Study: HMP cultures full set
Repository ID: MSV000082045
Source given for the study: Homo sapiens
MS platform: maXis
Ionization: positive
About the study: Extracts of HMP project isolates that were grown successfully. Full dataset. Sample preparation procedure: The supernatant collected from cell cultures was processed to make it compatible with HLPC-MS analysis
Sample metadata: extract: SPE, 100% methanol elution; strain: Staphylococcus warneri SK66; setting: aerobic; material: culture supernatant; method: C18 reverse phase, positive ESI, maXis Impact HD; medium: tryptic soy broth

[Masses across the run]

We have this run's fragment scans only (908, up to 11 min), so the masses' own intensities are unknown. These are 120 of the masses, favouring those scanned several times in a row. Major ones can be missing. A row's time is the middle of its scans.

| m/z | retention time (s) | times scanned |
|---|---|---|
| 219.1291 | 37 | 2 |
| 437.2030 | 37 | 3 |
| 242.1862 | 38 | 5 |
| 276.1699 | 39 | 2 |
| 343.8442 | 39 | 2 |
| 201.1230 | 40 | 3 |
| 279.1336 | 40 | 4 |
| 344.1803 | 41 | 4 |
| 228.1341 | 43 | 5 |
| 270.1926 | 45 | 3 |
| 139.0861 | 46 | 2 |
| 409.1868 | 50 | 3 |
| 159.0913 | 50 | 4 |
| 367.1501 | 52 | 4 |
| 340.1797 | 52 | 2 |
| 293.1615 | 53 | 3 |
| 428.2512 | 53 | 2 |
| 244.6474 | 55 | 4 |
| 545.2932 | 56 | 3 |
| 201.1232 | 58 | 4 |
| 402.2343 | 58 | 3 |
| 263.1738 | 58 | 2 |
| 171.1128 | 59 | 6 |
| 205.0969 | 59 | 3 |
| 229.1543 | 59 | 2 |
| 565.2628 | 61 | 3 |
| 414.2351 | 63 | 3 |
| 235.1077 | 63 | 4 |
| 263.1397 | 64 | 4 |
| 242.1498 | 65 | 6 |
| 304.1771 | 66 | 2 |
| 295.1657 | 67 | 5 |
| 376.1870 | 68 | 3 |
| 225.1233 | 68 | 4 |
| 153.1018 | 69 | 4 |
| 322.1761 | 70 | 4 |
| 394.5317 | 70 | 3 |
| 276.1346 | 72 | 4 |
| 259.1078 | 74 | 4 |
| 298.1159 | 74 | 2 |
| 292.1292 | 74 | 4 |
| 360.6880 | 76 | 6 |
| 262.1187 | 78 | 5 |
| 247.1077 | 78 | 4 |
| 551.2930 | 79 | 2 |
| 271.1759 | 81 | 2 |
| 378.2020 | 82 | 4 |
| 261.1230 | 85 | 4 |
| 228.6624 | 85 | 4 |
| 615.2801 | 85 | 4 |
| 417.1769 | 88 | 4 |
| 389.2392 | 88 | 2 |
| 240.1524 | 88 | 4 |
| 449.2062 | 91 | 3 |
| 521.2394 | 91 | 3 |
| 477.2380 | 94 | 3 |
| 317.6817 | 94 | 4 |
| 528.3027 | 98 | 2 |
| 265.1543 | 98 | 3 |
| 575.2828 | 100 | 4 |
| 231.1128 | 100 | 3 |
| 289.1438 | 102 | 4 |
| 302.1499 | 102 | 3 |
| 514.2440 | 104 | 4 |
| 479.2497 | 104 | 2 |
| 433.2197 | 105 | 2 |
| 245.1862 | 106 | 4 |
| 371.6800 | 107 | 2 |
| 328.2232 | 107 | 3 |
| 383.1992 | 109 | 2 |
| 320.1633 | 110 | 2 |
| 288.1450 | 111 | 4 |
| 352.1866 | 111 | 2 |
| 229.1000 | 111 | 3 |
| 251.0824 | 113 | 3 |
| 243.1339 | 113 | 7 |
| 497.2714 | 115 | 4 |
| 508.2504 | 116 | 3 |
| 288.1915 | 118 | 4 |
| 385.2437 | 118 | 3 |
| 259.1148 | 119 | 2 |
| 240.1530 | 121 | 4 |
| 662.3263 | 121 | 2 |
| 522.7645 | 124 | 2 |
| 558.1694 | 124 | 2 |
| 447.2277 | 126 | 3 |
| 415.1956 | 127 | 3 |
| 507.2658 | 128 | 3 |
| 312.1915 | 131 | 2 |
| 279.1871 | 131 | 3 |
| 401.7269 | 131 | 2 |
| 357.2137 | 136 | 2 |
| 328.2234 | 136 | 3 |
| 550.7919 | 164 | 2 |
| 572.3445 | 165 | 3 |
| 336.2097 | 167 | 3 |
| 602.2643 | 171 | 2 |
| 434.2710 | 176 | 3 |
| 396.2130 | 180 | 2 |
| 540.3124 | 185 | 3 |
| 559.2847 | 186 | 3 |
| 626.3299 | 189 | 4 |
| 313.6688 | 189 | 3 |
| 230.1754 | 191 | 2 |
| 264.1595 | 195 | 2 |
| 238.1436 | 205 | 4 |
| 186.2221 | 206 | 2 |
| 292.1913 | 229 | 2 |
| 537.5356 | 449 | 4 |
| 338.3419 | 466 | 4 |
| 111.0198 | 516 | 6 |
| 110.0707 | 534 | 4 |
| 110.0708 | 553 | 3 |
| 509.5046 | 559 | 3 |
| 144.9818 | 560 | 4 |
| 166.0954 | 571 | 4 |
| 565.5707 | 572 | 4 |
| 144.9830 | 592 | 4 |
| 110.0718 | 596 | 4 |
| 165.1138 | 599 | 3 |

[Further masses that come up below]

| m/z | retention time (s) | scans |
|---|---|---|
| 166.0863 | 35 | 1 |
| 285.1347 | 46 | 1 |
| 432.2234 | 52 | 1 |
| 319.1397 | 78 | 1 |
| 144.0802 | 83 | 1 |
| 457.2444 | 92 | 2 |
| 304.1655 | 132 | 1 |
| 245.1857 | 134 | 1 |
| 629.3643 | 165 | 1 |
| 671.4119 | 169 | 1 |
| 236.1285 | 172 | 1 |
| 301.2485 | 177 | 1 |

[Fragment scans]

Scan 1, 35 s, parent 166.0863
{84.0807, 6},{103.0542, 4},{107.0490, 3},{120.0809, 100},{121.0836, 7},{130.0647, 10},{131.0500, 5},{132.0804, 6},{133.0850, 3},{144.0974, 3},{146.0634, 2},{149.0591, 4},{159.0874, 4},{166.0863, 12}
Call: Level 3: C9H11NO2 | [M+H]+ | Phenylalanine or isomer | NC(Cc1ccccc1)C(=O)O. Belongs to Organic acids and derivatives / Carboxylic acids and derivatives.
Peak formulas, by exact mass:
166.0863 precursor
149.0591 C9H9O2+ loss of NH3
131.0500 C9H7O+ loss of H2O + NH3
107.0490 C7H7O+ loss of C2H5NO
103.0542 C8H7+ loss of CH5NO2

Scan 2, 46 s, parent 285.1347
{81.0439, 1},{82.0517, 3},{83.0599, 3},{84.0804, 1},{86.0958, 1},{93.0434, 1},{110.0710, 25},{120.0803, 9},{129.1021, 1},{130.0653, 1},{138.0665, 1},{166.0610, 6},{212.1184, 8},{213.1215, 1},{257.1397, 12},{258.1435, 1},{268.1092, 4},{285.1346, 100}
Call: Likely CYCLO(-HIS-PHE), O=C1NC(Cc2cnc[nH]2)C(=O)NC1Cc1ccccc1 or a close isomer (C15H16N4O2, [M+H]+). Class: Carboxylic acids and derivatives.
Peak formulas, by exact mass:
285.1346 precursor
268.1092 C15H14N3O2+ loss of NH3
257.1397 C14H17N4O+ loss of CO
212.1184 C13H14N3+ loss of C2H3NO2
166.0610 C7H8N3O2+
130.0653 C9H8N+
110.0710 C5H8N3+
84.0804 C5H10N+
83.0599 C4H7N2+
81.0439 C4H5N2+

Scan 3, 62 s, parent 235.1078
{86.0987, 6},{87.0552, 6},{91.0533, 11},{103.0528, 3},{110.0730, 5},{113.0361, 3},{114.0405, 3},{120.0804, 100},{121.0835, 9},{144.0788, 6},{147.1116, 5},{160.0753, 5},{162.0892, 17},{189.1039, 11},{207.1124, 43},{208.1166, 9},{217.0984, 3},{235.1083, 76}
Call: Likely CYCLO(-PHE-SER), O=C1NC(Cc2ccccc2)C(=O)NC1CO or a close isomer (C12H14N2O3, [M+H]+). Class: Carboxylic acids and derivatives.
Peak formulas, by exact mass:
235.1083 precursor
207.1124 C11H15N2O2+ loss of CO
160.0753 C10H10NO+ loss of C2H5NO2
91.0533 C7H7+
87.0552 C3H7N2O+

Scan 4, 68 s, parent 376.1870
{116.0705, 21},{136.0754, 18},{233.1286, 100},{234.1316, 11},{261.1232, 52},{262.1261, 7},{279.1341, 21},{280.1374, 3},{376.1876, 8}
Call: Likely Pro-Tyr-Pro, O=C(NC(Cc1ccc(O)cc1)C(=O)N1CCCC1C(=O)O)C1CCCN1 or a close isomer (C19H25N3O5, [M+H]+).
Peak formulas, by exact mass:
376.1876 precursor
279.1341 C14H19N2O4+ loss of C5H7NO
261.1232 C14H17N2O3+
233.1286 C13H17N2O2+
136.0754 C8H10NO+
116.0705 C5H10NO2+

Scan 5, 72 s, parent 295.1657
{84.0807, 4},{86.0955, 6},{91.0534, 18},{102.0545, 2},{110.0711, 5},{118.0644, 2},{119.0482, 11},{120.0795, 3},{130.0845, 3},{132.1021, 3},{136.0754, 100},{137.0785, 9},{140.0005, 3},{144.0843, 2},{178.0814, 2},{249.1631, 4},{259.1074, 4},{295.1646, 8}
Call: C15H22N2O4, [M+H]+: H-Tyr-Leu-OH or an isomer (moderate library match). CC(C)CC(NC(=O)C(N)Cc1ccc(O)cc1)C(=O)O Could also be H-Tyr-Ile-OH (CCC(C)C(NC(=O)C(N)Cc1ccc(O)cc1)C(=O)O). Belongs to Organic acids and derivatives > Carboxylic acids and derivatives.
Peak formulas, by exact mass:
295.1646 precursor
136.0754 C8H10NO+
132.1021 C6H14NO2+
119.0482 C8H7O+
91.0534 C7H7+
86.0955 C5H12N+

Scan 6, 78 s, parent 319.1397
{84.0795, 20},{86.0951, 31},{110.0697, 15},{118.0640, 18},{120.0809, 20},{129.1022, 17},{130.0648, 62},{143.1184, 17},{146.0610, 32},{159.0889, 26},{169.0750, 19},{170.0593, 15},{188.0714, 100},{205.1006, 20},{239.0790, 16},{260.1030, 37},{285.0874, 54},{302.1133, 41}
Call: Likely Asn-Trp, NC(=O)CC(N)C(=O)NC(Cc1c[nH]c2ccccc12)C(=O)O or a close isomer (C15H18N4O4, [M+H]+). Class: Carboxylic acids and derivatives.
Peak formulas, by exact mass:
302.1133 C15H16N3O4+ loss of NH3
260.1030 C13H14N3O3+ loss of C2H5NO
239.0790 C14H11N2O2+
188.0714 C11H10NO2+
170.0593 C11H8NO+
169.0750 C11H9N2+
143.1184 C7H15N2O+
130.0648 C9H8N+
129.1022 C6H13N2O+
118.0640 C8H8N+
86.0951 C5H12N+
84.0795 C5H10N+

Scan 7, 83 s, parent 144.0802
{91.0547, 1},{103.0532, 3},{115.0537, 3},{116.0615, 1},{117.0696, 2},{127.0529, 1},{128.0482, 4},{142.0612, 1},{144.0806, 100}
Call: C10H9N, [M+H]+: 2-Methylquinoline or an isomer (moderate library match). Cc1ccc2ccccc2n1. Compound class: Quinolines and derivatives.
Peak formulas, by exact mass:
144.0806 precursor
128.0482 C9H6N+ loss of CH4
127.0529 C10H7+ loss of NH3
117.0696 C9H9+ loss of HCN
115.0537 C9H7+ loss of CH3N
103.0532 C8H7+ loss of C2H3N
91.0547 C7H7+ loss of C3H3N

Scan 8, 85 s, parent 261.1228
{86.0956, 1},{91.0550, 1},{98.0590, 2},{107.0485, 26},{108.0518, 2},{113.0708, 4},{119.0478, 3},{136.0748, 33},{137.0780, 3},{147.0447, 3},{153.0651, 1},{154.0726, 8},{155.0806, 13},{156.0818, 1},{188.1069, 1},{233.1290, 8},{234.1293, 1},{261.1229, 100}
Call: [M+H]+, C14H16N2O3, O=C1C(Cc2ccc(O)cc2)N=C(O)C2CCCN12, cyclo(tyrosyl-prolyl) [level 2]. Belongs to Organic acids and derivatives > Carboxylic acids and derivatives.
Peak formulas, by exact mass:
261.1229 precursor
233.1290 C13H17N2O2+ loss of CO
188.1069 C12H14NO+ loss of C2H3NO2
155.0806 C7H11N2O2+ from *C1N=C(O)C2CCCN2C1=O
154.0726 C7H10N2O2+•
153.0651 C7H9N2O2+ from *C1N=C(O)C2CCCN2C1=O
147.0447 C9H7O2+
136.0748 C8H10NO+ tyrosine immonium
119.0478 C8H7O+
113.0708 C5H9N2O+
107.0485 C7H7O+ hydroxybenzyl
98.0590 C5H8NO+
91.0550 C7H7+ benzyl/tropylium

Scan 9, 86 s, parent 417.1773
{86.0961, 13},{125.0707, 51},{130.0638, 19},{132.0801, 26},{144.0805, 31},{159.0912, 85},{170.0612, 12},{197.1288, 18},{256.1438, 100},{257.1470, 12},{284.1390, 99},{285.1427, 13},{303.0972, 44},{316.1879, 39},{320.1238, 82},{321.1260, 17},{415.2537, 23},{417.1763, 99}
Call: Likely O=C(O)CC(NC(=O)C(Cc1c[nH]c2ccccc12)NC(=O)C1CCCN1)C(=O)O or a close isomer (C20H24N4O6, [M+H]+).
Peak formulas, by exact mass:
417.1763 precursor
320.1238 C15H18N3O5+ loss of C5H7NO
316.1879 C17H24N4O2+•
303.0972 C15H15N2O5+
284.1390 C16H18N3O2+
256.1438 C15H18N3O+
197.1288 C10H17N2O2+
159.0912 C10H11N2+
144.0805 C10H10N+
132.0801 C9H10N+
130.0638 C9H8N+
125.0707 C6H9N2O+
86.0961 C5H12N+

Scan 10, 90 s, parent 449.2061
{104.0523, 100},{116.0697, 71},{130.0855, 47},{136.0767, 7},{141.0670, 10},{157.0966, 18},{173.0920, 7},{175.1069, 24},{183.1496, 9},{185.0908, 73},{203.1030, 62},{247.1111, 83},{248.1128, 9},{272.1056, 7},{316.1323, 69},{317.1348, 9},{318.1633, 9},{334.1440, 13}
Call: Likely CSCCC(NC(=O)C(NC(=O)C(N)C(C)O)C(C)O)C(=O)N1CCCC1C(=O)O or a close isomer (C18H32N4O7S, [M+H]+). Class: Carboxylic acids and derivatives.
Peak formulas, by exact mass:
316.1323 C13H22N3O4S+
272.1056 C11H18N3O3S+
247.1111 C10H19N2O3S+
203.1030 C8H15N2O4+
185.0908 C8H13N2O3+
183.1496 C10H19N2O+
175.1069 C7H15N2O3+
173.0920 C7H13N2O3+
157.0966 C7H13N2O2+
130.0855 C6H12NO2+
116.0697 C5H10NO2+
104.0523 C4H10NS+

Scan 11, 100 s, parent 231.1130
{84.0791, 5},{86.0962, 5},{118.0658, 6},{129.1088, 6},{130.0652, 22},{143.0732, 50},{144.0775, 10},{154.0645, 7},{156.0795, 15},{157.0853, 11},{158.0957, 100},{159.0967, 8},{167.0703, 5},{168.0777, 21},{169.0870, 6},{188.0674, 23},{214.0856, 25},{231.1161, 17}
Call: Formula C13H14N2O2, ion [M+H]+. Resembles Tetrahydroharman-3-carboxylic acid (CC1NC(C(=O)O)Cc2c1[nH]c1ccccc21) but not peak for peak; possibly an isomer. Compound class: Alkaloids and derivatives > Harmala alkaloids.
Peak formulas, by exact mass:
214.0856 C13H12NO2+ loss of NH3
158.0957 C11H12N+ loss of C2H3NO2
156.0795 C11H10N+ loss of C2H5NO2
154.0645 C11H8N+ loss of C2H7NO2
143.0732 C10H9N+•
130.0652 C9H8N+
118.0658 C8H8N+

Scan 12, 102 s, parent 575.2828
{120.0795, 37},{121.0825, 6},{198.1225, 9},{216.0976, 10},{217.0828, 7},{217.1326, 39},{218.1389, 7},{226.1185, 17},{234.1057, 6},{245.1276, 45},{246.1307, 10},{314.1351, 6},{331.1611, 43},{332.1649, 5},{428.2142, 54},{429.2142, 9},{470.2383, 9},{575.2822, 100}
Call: Likely NC(=O)CCC(NC(=O)C1CCCN1C(=O)C1CCCN1C(=O)C(N)Cc1ccccc1)C(=O)NC(CO)C(=O)O or a close isomer (C27H38N6O8, [M+H]+). Class: Polypeptides.
Peak formulas, by exact mass:
575.2822 precursor
470.2383 C24H32N5O5+
429.2142 C22H29N4O5+
331.1611 C13H23N4O6+
245.1276 C14H17N2O2+
226.1185 C10H16N3O3+
217.1326 C13H17N2O+
216.0976 C8H14N3O4+
198.1225 C9H16N3O2+

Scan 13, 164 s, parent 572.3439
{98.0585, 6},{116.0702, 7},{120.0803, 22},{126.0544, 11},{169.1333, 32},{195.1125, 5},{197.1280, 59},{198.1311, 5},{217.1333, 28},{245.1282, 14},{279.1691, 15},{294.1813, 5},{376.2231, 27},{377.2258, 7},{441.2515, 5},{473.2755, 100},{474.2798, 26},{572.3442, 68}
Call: [M+H]+ of C30H45N5O6; a weak lead is CC(C)CC(NC(=O)C(Cc1ccccc1)NC(=O)C1CCCN1C(=O)C1CCCN1C(=O)C(N)C(C)C)C(=O)O or something close to it. Class: Polypeptides.
Peak formulas, by exact mass:
572.3442 precursor
473.2755 C25H37N4O5+ loss of C5H9NO
376.2231 C20H30N3O4+
294.1813 C15H24N3O3+
279.1691 C15H23N2O3+
245.1282 C14H17N2O2+
217.1333 C13H17N2O+
197.1280 C10H17N2O2+
195.1125 C10H15N2O2+
169.1333 C9H17N2O+
126.0544 C6H8NO2+
116.0702 C5H10NO2+

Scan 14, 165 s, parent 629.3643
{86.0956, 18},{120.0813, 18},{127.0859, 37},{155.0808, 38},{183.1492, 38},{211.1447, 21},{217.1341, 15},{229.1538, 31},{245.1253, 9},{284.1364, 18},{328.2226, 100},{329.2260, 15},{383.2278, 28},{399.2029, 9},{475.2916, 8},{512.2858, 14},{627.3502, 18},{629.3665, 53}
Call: [M+H]+ of C32H48N6O7; a weak lead is CCC(C)C(NC(=O)C1CCCN1C(=O)C(Cc1ccccc1)NC(=O)C1CCCN1C(=O)CN)C(=O)NC(C(=O)O)C(C)C or something close to it. Class: Polypeptides.
Peak formulas, by exact mass:
629.3665 precursor
512.2858 C27H38N5O5+
399.2029 C21H27N4O4+
383.2278 C18H31N4O5+
328.2226 C16H30N3O4+
229.1538 C11H21N2O3+
217.1341 C13H17N2O+
211.1447 C11H19N2O2+
183.1492 C10H19N2O+
155.0808 C7H11N2O2+
127.0859 C6H11N2O+
86.0956 C5H12N+
Chance of each structure for C32H48N6O7 [M+H]+:
CCC(C)C(NC(=O)C1CCCN1C(=O)C(Cc1ccccc1)NC(=O)C1CCCN1C(=O)CN)C(=O)NC(C(=O)O)C(C)C (0.28)
CC(C)CC(NC(=O)C1CCCN1C(=O)C(Cc1ccccc1)NC(=O)C1CCCN1C(=O)CN)C(=O)NC(C(=O)O)C(C)C (in silico) (0.05)
none of these (0.67)

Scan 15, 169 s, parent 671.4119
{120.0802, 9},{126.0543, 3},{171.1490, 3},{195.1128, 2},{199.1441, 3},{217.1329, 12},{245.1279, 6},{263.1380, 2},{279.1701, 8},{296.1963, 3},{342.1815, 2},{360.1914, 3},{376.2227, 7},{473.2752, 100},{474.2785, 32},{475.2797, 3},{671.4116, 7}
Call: [M+H]+ of C35H54N6O7; a weak lead is CC(C)CC(NC(=O)C(Cc1ccccc1)NC(=O)C1CCCN1C(=O)C1CCCN1C(=O)C(NC(=O)C(N)C(C)C)C(C)C)C(=O)O or something close to it. Class: Polypeptides.
Peak formulas, by exact mass:
671.4116 precursor
473.2752 C25H37N4O5+
376.2227 C20H30N3O4+
279.1701 C15H23N2O3+
245.1279 C14H17N2O2+
217.1329 C13H17N2O+

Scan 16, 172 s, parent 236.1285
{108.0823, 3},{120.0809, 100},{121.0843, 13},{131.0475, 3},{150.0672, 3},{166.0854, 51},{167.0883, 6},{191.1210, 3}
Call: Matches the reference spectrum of Phe-C4:0. Formula C13H17NO3, ion [M+H]+, structure CCCC(=O)NC(Cc1ccccc1)C(=O)O.
Peak formulas, by exact mass:
166.0854 C9H12NO2+ from *NC(Cc1ccccc1)C(=O)O
131.0475 C9H7O+

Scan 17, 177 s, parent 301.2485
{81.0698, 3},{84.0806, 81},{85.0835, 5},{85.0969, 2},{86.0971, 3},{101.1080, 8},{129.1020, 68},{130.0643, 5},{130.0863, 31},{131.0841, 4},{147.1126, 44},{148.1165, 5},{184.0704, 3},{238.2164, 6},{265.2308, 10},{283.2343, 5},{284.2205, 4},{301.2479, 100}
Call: [M+H]+ of C16H32N2O3; best candidate, uncertain: Lys-C10:0, CCCCCCCCCC(=O)NC(CCCCN)C(=O)O. Class: Carboxylic acids and derivatives.
Peak formulas, by exact mass:
301.2479 precursor
284.2205 C16H30NO3+ loss of NH3
238.2164 C15H28NO+ loss of CH5NO2
147.1126 C6H15N2O2+
131.0841 C10H11+
130.0863 C6H12NO2+
130.0643 C9H8N+
129.1020 C6H13N2O+
101.1080 C5H13N2+
86.0971 C5H12N+
84.0806 C5H10N+
Chance of each structure for C16H32N2O3 [M+H]+:
Lys-C10:0, CCCCCCCCCC(=O)NC(CCCCN)C(=O)O (0.55)
none of these (0.45)

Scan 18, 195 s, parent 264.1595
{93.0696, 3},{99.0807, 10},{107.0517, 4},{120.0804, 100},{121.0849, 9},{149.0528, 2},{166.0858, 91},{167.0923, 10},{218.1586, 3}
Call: [M+H]+, C15H21NO3, CCCCCC(=O)NC(Cc1ccccc1)C(=O)O, Phe-C6:0 [level 2].
Peak formulas, by exact mass:
166.0858 C9H12NO2+ from *NC(Cc1ccccc1)C(=O)O
99.0807 C6H11O+ from *C(=O)CCCCC

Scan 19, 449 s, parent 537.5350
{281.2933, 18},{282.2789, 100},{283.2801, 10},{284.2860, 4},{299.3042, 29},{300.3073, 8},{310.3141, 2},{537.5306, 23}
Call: [M+H]+ of C34H68N2O2; a weak lead is N-[2-(hexadecanoylamino)ethyl]hexadecanamide, CCCCCCCCCCCCCCCC(=O)NCCNC(=O)CCCCCCCCCCCCCCC or something close to it. Class: Fatty Acyls.
Peak formulas, by exact mass:
537.5306 precursor
299.3042 C18H39N2O+
282.2789 C18H36NO+
281.2933 C18H37N2+

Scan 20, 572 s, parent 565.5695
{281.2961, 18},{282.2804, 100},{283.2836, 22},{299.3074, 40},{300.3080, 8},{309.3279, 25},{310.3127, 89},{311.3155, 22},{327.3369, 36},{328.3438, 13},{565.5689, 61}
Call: Likely N-[2-(hexadecanoylamino)ethyl]octadecanamide, CCCCCCCCCCCCCCCCCC(=O)NCCNC(=O)CCCCCCCCCCCCCCC or a close isomer (C36H72N2O2, [M+H]+). Class: Fatty Acyls.
Peak formulas, by exact mass:
565.5689 precursor
327.3369 C20H43N2O+
309.3279 C20H41N2+
282.2804 C18H36NO+
281.2961 C18H37N2+

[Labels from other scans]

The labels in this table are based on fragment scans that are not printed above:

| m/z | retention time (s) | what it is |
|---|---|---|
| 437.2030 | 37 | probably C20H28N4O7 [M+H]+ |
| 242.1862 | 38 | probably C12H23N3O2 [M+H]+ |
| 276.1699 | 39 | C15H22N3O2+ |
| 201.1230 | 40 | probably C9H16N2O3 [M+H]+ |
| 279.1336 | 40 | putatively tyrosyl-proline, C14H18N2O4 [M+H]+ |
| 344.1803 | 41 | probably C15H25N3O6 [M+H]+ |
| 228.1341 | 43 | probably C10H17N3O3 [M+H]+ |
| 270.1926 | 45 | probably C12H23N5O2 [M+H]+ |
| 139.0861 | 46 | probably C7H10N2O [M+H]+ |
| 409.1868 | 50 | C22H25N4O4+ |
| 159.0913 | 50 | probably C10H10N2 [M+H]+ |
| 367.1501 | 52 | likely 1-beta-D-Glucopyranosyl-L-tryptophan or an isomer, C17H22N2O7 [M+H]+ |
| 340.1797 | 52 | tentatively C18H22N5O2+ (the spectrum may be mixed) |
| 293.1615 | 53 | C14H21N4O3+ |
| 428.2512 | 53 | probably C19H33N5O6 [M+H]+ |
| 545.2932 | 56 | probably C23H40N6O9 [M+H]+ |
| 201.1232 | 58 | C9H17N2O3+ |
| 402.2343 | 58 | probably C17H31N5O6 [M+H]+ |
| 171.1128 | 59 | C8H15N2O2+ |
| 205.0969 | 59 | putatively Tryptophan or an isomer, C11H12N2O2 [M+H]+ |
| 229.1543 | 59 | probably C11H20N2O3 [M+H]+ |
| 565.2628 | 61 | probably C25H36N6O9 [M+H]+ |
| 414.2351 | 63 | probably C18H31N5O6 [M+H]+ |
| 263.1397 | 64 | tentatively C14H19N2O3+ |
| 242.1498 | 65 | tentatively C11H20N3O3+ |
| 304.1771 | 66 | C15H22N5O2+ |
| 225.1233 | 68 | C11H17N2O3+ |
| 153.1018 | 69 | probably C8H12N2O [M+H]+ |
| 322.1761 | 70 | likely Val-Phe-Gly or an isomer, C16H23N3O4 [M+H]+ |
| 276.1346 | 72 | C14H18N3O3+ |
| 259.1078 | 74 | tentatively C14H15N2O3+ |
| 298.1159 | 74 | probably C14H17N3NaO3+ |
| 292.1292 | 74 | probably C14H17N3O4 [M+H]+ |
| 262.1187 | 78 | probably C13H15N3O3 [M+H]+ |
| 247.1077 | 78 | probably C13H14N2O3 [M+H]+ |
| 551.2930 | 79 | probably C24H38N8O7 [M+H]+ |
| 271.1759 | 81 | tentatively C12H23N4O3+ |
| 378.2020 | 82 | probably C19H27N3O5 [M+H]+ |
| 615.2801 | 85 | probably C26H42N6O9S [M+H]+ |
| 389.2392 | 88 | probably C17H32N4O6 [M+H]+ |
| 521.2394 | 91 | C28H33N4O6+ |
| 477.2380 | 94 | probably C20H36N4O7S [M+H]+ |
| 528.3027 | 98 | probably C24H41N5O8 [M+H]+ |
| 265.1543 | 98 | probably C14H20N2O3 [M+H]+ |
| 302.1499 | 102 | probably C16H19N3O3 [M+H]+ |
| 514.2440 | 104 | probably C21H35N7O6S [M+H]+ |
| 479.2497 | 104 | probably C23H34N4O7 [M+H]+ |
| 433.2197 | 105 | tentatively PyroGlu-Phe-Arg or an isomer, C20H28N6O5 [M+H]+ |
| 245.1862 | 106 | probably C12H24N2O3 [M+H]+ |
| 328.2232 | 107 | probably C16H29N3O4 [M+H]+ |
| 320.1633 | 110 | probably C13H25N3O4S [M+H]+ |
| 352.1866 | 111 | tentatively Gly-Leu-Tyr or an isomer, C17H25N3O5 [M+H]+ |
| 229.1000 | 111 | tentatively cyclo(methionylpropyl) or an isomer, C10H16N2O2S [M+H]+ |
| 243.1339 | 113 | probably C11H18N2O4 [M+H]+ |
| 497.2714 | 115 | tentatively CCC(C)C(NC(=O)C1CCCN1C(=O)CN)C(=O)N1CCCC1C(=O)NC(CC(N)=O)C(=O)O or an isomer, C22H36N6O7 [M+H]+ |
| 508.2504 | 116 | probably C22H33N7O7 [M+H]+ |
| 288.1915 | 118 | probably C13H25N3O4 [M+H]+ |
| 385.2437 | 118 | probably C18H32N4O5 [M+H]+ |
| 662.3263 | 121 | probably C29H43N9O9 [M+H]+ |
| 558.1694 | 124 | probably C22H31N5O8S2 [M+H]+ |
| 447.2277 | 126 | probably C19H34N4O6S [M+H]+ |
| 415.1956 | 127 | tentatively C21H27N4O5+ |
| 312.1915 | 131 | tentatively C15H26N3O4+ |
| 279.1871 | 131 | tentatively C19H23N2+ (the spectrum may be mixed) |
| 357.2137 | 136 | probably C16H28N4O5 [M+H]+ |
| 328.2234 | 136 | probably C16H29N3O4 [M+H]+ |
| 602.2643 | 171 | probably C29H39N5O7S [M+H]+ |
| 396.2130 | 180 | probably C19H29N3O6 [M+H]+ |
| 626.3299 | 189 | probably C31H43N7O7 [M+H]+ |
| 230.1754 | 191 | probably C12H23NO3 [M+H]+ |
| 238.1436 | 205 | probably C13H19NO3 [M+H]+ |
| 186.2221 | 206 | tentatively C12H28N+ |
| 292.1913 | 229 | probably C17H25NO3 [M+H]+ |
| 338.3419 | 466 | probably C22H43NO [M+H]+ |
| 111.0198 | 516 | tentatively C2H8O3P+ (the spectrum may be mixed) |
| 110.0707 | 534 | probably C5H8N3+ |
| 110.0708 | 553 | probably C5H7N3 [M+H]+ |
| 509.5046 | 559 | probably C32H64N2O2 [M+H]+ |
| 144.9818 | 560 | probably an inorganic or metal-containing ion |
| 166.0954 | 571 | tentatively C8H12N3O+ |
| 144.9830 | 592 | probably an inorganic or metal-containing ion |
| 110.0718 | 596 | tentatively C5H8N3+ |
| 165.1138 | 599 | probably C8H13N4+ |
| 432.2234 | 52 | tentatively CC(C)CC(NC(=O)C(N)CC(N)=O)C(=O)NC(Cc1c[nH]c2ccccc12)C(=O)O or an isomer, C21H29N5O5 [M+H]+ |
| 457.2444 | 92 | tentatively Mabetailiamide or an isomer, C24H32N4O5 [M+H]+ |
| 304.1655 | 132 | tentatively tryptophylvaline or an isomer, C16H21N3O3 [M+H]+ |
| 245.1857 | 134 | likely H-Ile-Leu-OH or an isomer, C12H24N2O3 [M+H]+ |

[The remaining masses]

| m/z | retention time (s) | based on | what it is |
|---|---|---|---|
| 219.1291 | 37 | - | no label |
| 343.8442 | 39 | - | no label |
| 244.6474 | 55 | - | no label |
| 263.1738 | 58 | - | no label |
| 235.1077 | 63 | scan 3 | likely CYCLO(-PHE-SER) or an isomer, C12H14N2O3 [M+H]+ |
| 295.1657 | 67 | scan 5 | tentatively H-Tyr-Leu-OH or an isomer, C15H22N2O4 [M+H]+ |
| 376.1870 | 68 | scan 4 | likely Pro-Tyr-Pro or an isomer, C19H25N3O5 [M+H]+ |
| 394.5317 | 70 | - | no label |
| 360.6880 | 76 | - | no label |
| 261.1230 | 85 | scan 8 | putatively cyclo(tyrosyl-prolyl), C14H16N2O3 [M+H]+ |
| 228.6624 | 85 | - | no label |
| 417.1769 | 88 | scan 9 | likely O=C(O)CC(NC(=O)C(Cc1c[nH]c2ccccc12)NC(=O)C1CCCN1)C(=O)O or an isomer, C20H24N4O6 [M+H]+ |
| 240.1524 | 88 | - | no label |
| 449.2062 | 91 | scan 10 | likely CSCCC(NC(=O)C(NC(=O)C(N)C(C)O)C(C)O)C(=O)N1CCCC1C(=O)O or an isomer, C18H32N4O7S [M+H]+ |
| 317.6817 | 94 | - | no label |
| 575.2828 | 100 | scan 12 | likely NC(=O)CCC(NC(=O)C1CCCN1C(=O)C1CCCN1C(=O)C(N)Cc1ccccc1)C(=O)NC(CO)C(=O)O or an isomer, C27H38N6O8 [M+H]+ |
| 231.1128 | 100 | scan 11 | tentatively Tetrahydroharman-3-carboxylic acid or an isomer, C13H14N2O2 [M+H]+ |
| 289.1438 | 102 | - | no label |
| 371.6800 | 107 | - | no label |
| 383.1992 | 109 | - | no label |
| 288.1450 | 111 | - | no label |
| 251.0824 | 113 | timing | probably [M+Na]+ of the molecule that gives 229.1000 (tentatively cyclo(methionylpropyl) or an isomer) |
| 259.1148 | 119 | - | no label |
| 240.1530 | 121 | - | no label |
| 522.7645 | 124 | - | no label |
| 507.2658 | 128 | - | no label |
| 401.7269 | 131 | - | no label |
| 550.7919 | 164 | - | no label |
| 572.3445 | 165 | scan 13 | tentatively CC(C)CC(NC(=O)C(Cc1ccccc1)NC(=O)C1CCCN1C(=O)C1CCCN1C(=O)C(N)C(C)C)C(=O)O or an isomer, C30H45N5O6 [M+H]+ |
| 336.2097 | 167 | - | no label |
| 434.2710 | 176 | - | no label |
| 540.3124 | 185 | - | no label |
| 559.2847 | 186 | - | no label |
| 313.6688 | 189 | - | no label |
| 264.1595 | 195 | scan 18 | putatively Phe-C6:0, C15H21NO3 [M+H]+ |
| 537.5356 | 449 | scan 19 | tentatively N-[2-(hexadecanoylamino)ethyl]hexadecanamide or an isomer, C34H68N2O2 [M+H]+, usually a lab contaminant |
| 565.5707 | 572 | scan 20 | likely N-[2-(hexadecanoylamino)ethyl]octadecanamide or an isomer, C36H72N2O2 [M+H]+, usually a lab contaminant |
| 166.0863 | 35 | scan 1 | tentatively Phenylalanine or an isomer, C9H11NO2 [M+H]+ |
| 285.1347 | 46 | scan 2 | likely CYCLO(-HIS-PHE) or an isomer, C15H16N4O2 [M+H]+ |
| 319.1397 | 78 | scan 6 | likely Asn-Trp or an isomer, C15H18N4O4 [M+H]+ |
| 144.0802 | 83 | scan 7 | tentatively 2-Methylquinoline or an isomer, C10H9N [M+H]+ |
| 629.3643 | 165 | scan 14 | tentatively CCC(C)C(NC(=O)C1CCCN1C(=O)C(Cc1ccccc1)NC(=O)C1CCCN1C(=O)CN)C(=O)NC(C(=O)O)C(C)C or an isomer, C32H48N6O7 [M+H]+ |
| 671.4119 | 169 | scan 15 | tentatively CC(C)CC(NC(=O)C(Cc1ccccc1)NC(=O)C1CCCN1C(=O)C1CCCN1C(=O)C(NC(=O)C(N)C(C)C)C(C)C)C(=O)O or an isomer, C35H54N6O7 [M+H]+ |
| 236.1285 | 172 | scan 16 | putatively Phe-C4:0, C13H17NO3 [M+H]+ |
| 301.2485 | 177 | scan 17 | tentatively Lys-C10:0, C16H32N2O3 [M+H]+ |

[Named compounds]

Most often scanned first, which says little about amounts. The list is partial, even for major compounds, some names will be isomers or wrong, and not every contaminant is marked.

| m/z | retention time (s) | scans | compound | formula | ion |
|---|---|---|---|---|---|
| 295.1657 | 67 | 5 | tentatively H-Tyr-Leu-OH or an isomer | C15H22N2O4 | [M+H]+ |
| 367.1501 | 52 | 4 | likely 1-beta-D-Glucopyranosyl-L-tryptophan or an isomer | C17H22N2O7 | [M+H]+ |
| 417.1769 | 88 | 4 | likely O=C(O)CC(NC(=O)C(Cc1c[nH]c2ccccc12)NC(=O)C1CCCN1)C(=O)O or an isomer | C20H24N4O6 | [M+H]+ |
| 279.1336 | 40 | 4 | putatively tyrosyl-proline | C14H18N2O4 | [M+H]+ |
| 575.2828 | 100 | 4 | likely NC(=O)CCC(NC(=O)C1CCCN1C(=O)C1CCCN1C(=O)C(N)Cc1ccccc1)C(=O)NC(CO)C(=O)O or an isomer | C27H38N6O8 | [M+H]+ |
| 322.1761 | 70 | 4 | likely Val-Phe-Gly or an isomer | C16H23N3O4 | [M+H]+ |
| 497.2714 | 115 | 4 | tentatively CCC(C)C(NC(=O)C1CCCN1C(=O)CN)C(=O)N1CCCC1C(=O)NC(CC(N)=O)C(=O)O or an isomer | C22H36N6O7 | [M+H]+ |
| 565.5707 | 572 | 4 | likely N-[2-(hexadecanoylamino)ethyl]octadecanamide or an isomer, usually a lab contaminant | C36H72N2O2 | [M+H]+ |
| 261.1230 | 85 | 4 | putatively cyclo(tyrosyl-prolyl) | C14H16N2O3 | [M+H]+ |
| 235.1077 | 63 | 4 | likely CYCLO(-PHE-SER) or an isomer | C12H14N2O3 | [M+H]+ |
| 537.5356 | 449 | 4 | tentatively N-[2-(hexadecanoylamino)ethyl]hexadecanamide or an isomer, usually a lab contaminant | C34H68N2O2 | [M+H]+ |
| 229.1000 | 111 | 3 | tentatively cyclo(methionylpropyl) or an isomer | C10H16N2O2S | [M+H]+ |
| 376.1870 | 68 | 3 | likely Pro-Tyr-Pro or an isomer | C19H25N3O5 | [M+H]+ |
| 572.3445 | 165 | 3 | tentatively CC(C)CC(NC(=O)C(Cc1ccccc1)NC(=O)C1CCCN1C(=O)C1CCCN1C(=O)C(N)C(C)C)C(=O)O or an isomer | C30H45N5O6 | [M+H]+ |
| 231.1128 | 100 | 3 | tentatively Tetrahydroharman-3-carboxylic acid or an isomer | C13H14N2O2 | [M+H]+ |
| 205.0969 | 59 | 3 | putatively Tryptophan or an isomer | C11H12N2O2 | [M+H]+ |
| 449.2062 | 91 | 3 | likely CSCCC(NC(=O)C(NC(=O)C(N)C(C)O)C(C)O)C(=O)N1CCCC1C(=O)O or an isomer | C18H32N4O7S | [M+H]+ |
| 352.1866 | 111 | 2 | tentatively Gly-Leu-Tyr or an isomer | C17H25N3O5 | [M+H]+ |
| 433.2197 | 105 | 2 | tentatively PyroGlu-Phe-Arg or an isomer | C20H28N6O5 | [M+H]+ |
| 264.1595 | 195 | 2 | putatively Phe-C6:0 | C15H21NO3 | [M+H]+ |
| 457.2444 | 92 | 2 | tentatively Mabetailiamide or an isomer | C24H32N4O5 | [M+H]+ |
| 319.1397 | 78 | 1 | likely Asn-Trp or an isomer | C15H18N4O4 | [M+H]+ |
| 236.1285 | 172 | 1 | putatively Phe-C4:0 | C13H17NO3 | [M+H]+ |
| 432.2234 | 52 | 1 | tentatively CC(C)CC(NC(=O)C(N)CC(N)=O)C(=O)NC(Cc1c[nH]c2ccccc12)C(=O)O or an isomer | C21H29N5O5 | [M+H]+ |
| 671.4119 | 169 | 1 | tentatively CC(C)CC(NC(=O)C(Cc1ccccc1)NC(=O)C1CCCN1C(=O)C1CCCN1C(=O)C(NC(=O)C(N)C(C)C)C(C)C)C(=O)O or an isomer | C35H54N6O7 | [M+H]+ |
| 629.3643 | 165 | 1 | tentatively CCC(C)C(NC(=O)C1CCCN1C(=O)C(Cc1ccccc1)NC(=O)C1CCCN1C(=O)CN)C(=O)NC(C(=O)O)C(C)C or an isomer | C32H48N6O7 | [M+H]+ |
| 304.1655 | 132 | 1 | tentatively tryptophylvaline or an isomer | C16H21N3O3 | [M+H]+ |
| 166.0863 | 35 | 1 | tentatively Phenylalanine or an isomer | C9H11NO2 | [M+H]+ |
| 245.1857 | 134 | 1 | likely H-Ile-Leu-OH or an isomer | C12H24N2O3 | [M+H]+ |
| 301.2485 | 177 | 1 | tentatively Lys-C10:0 | C16H32N2O3 | [M+H]+ |
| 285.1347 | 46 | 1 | likely CYCLO(-HIS-PHE) or an isomer | C15H16N4O2 | [M+H]+ |
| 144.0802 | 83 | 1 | tentatively 2-Methylquinoline or an isomer | C10H9N | [M+H]+ |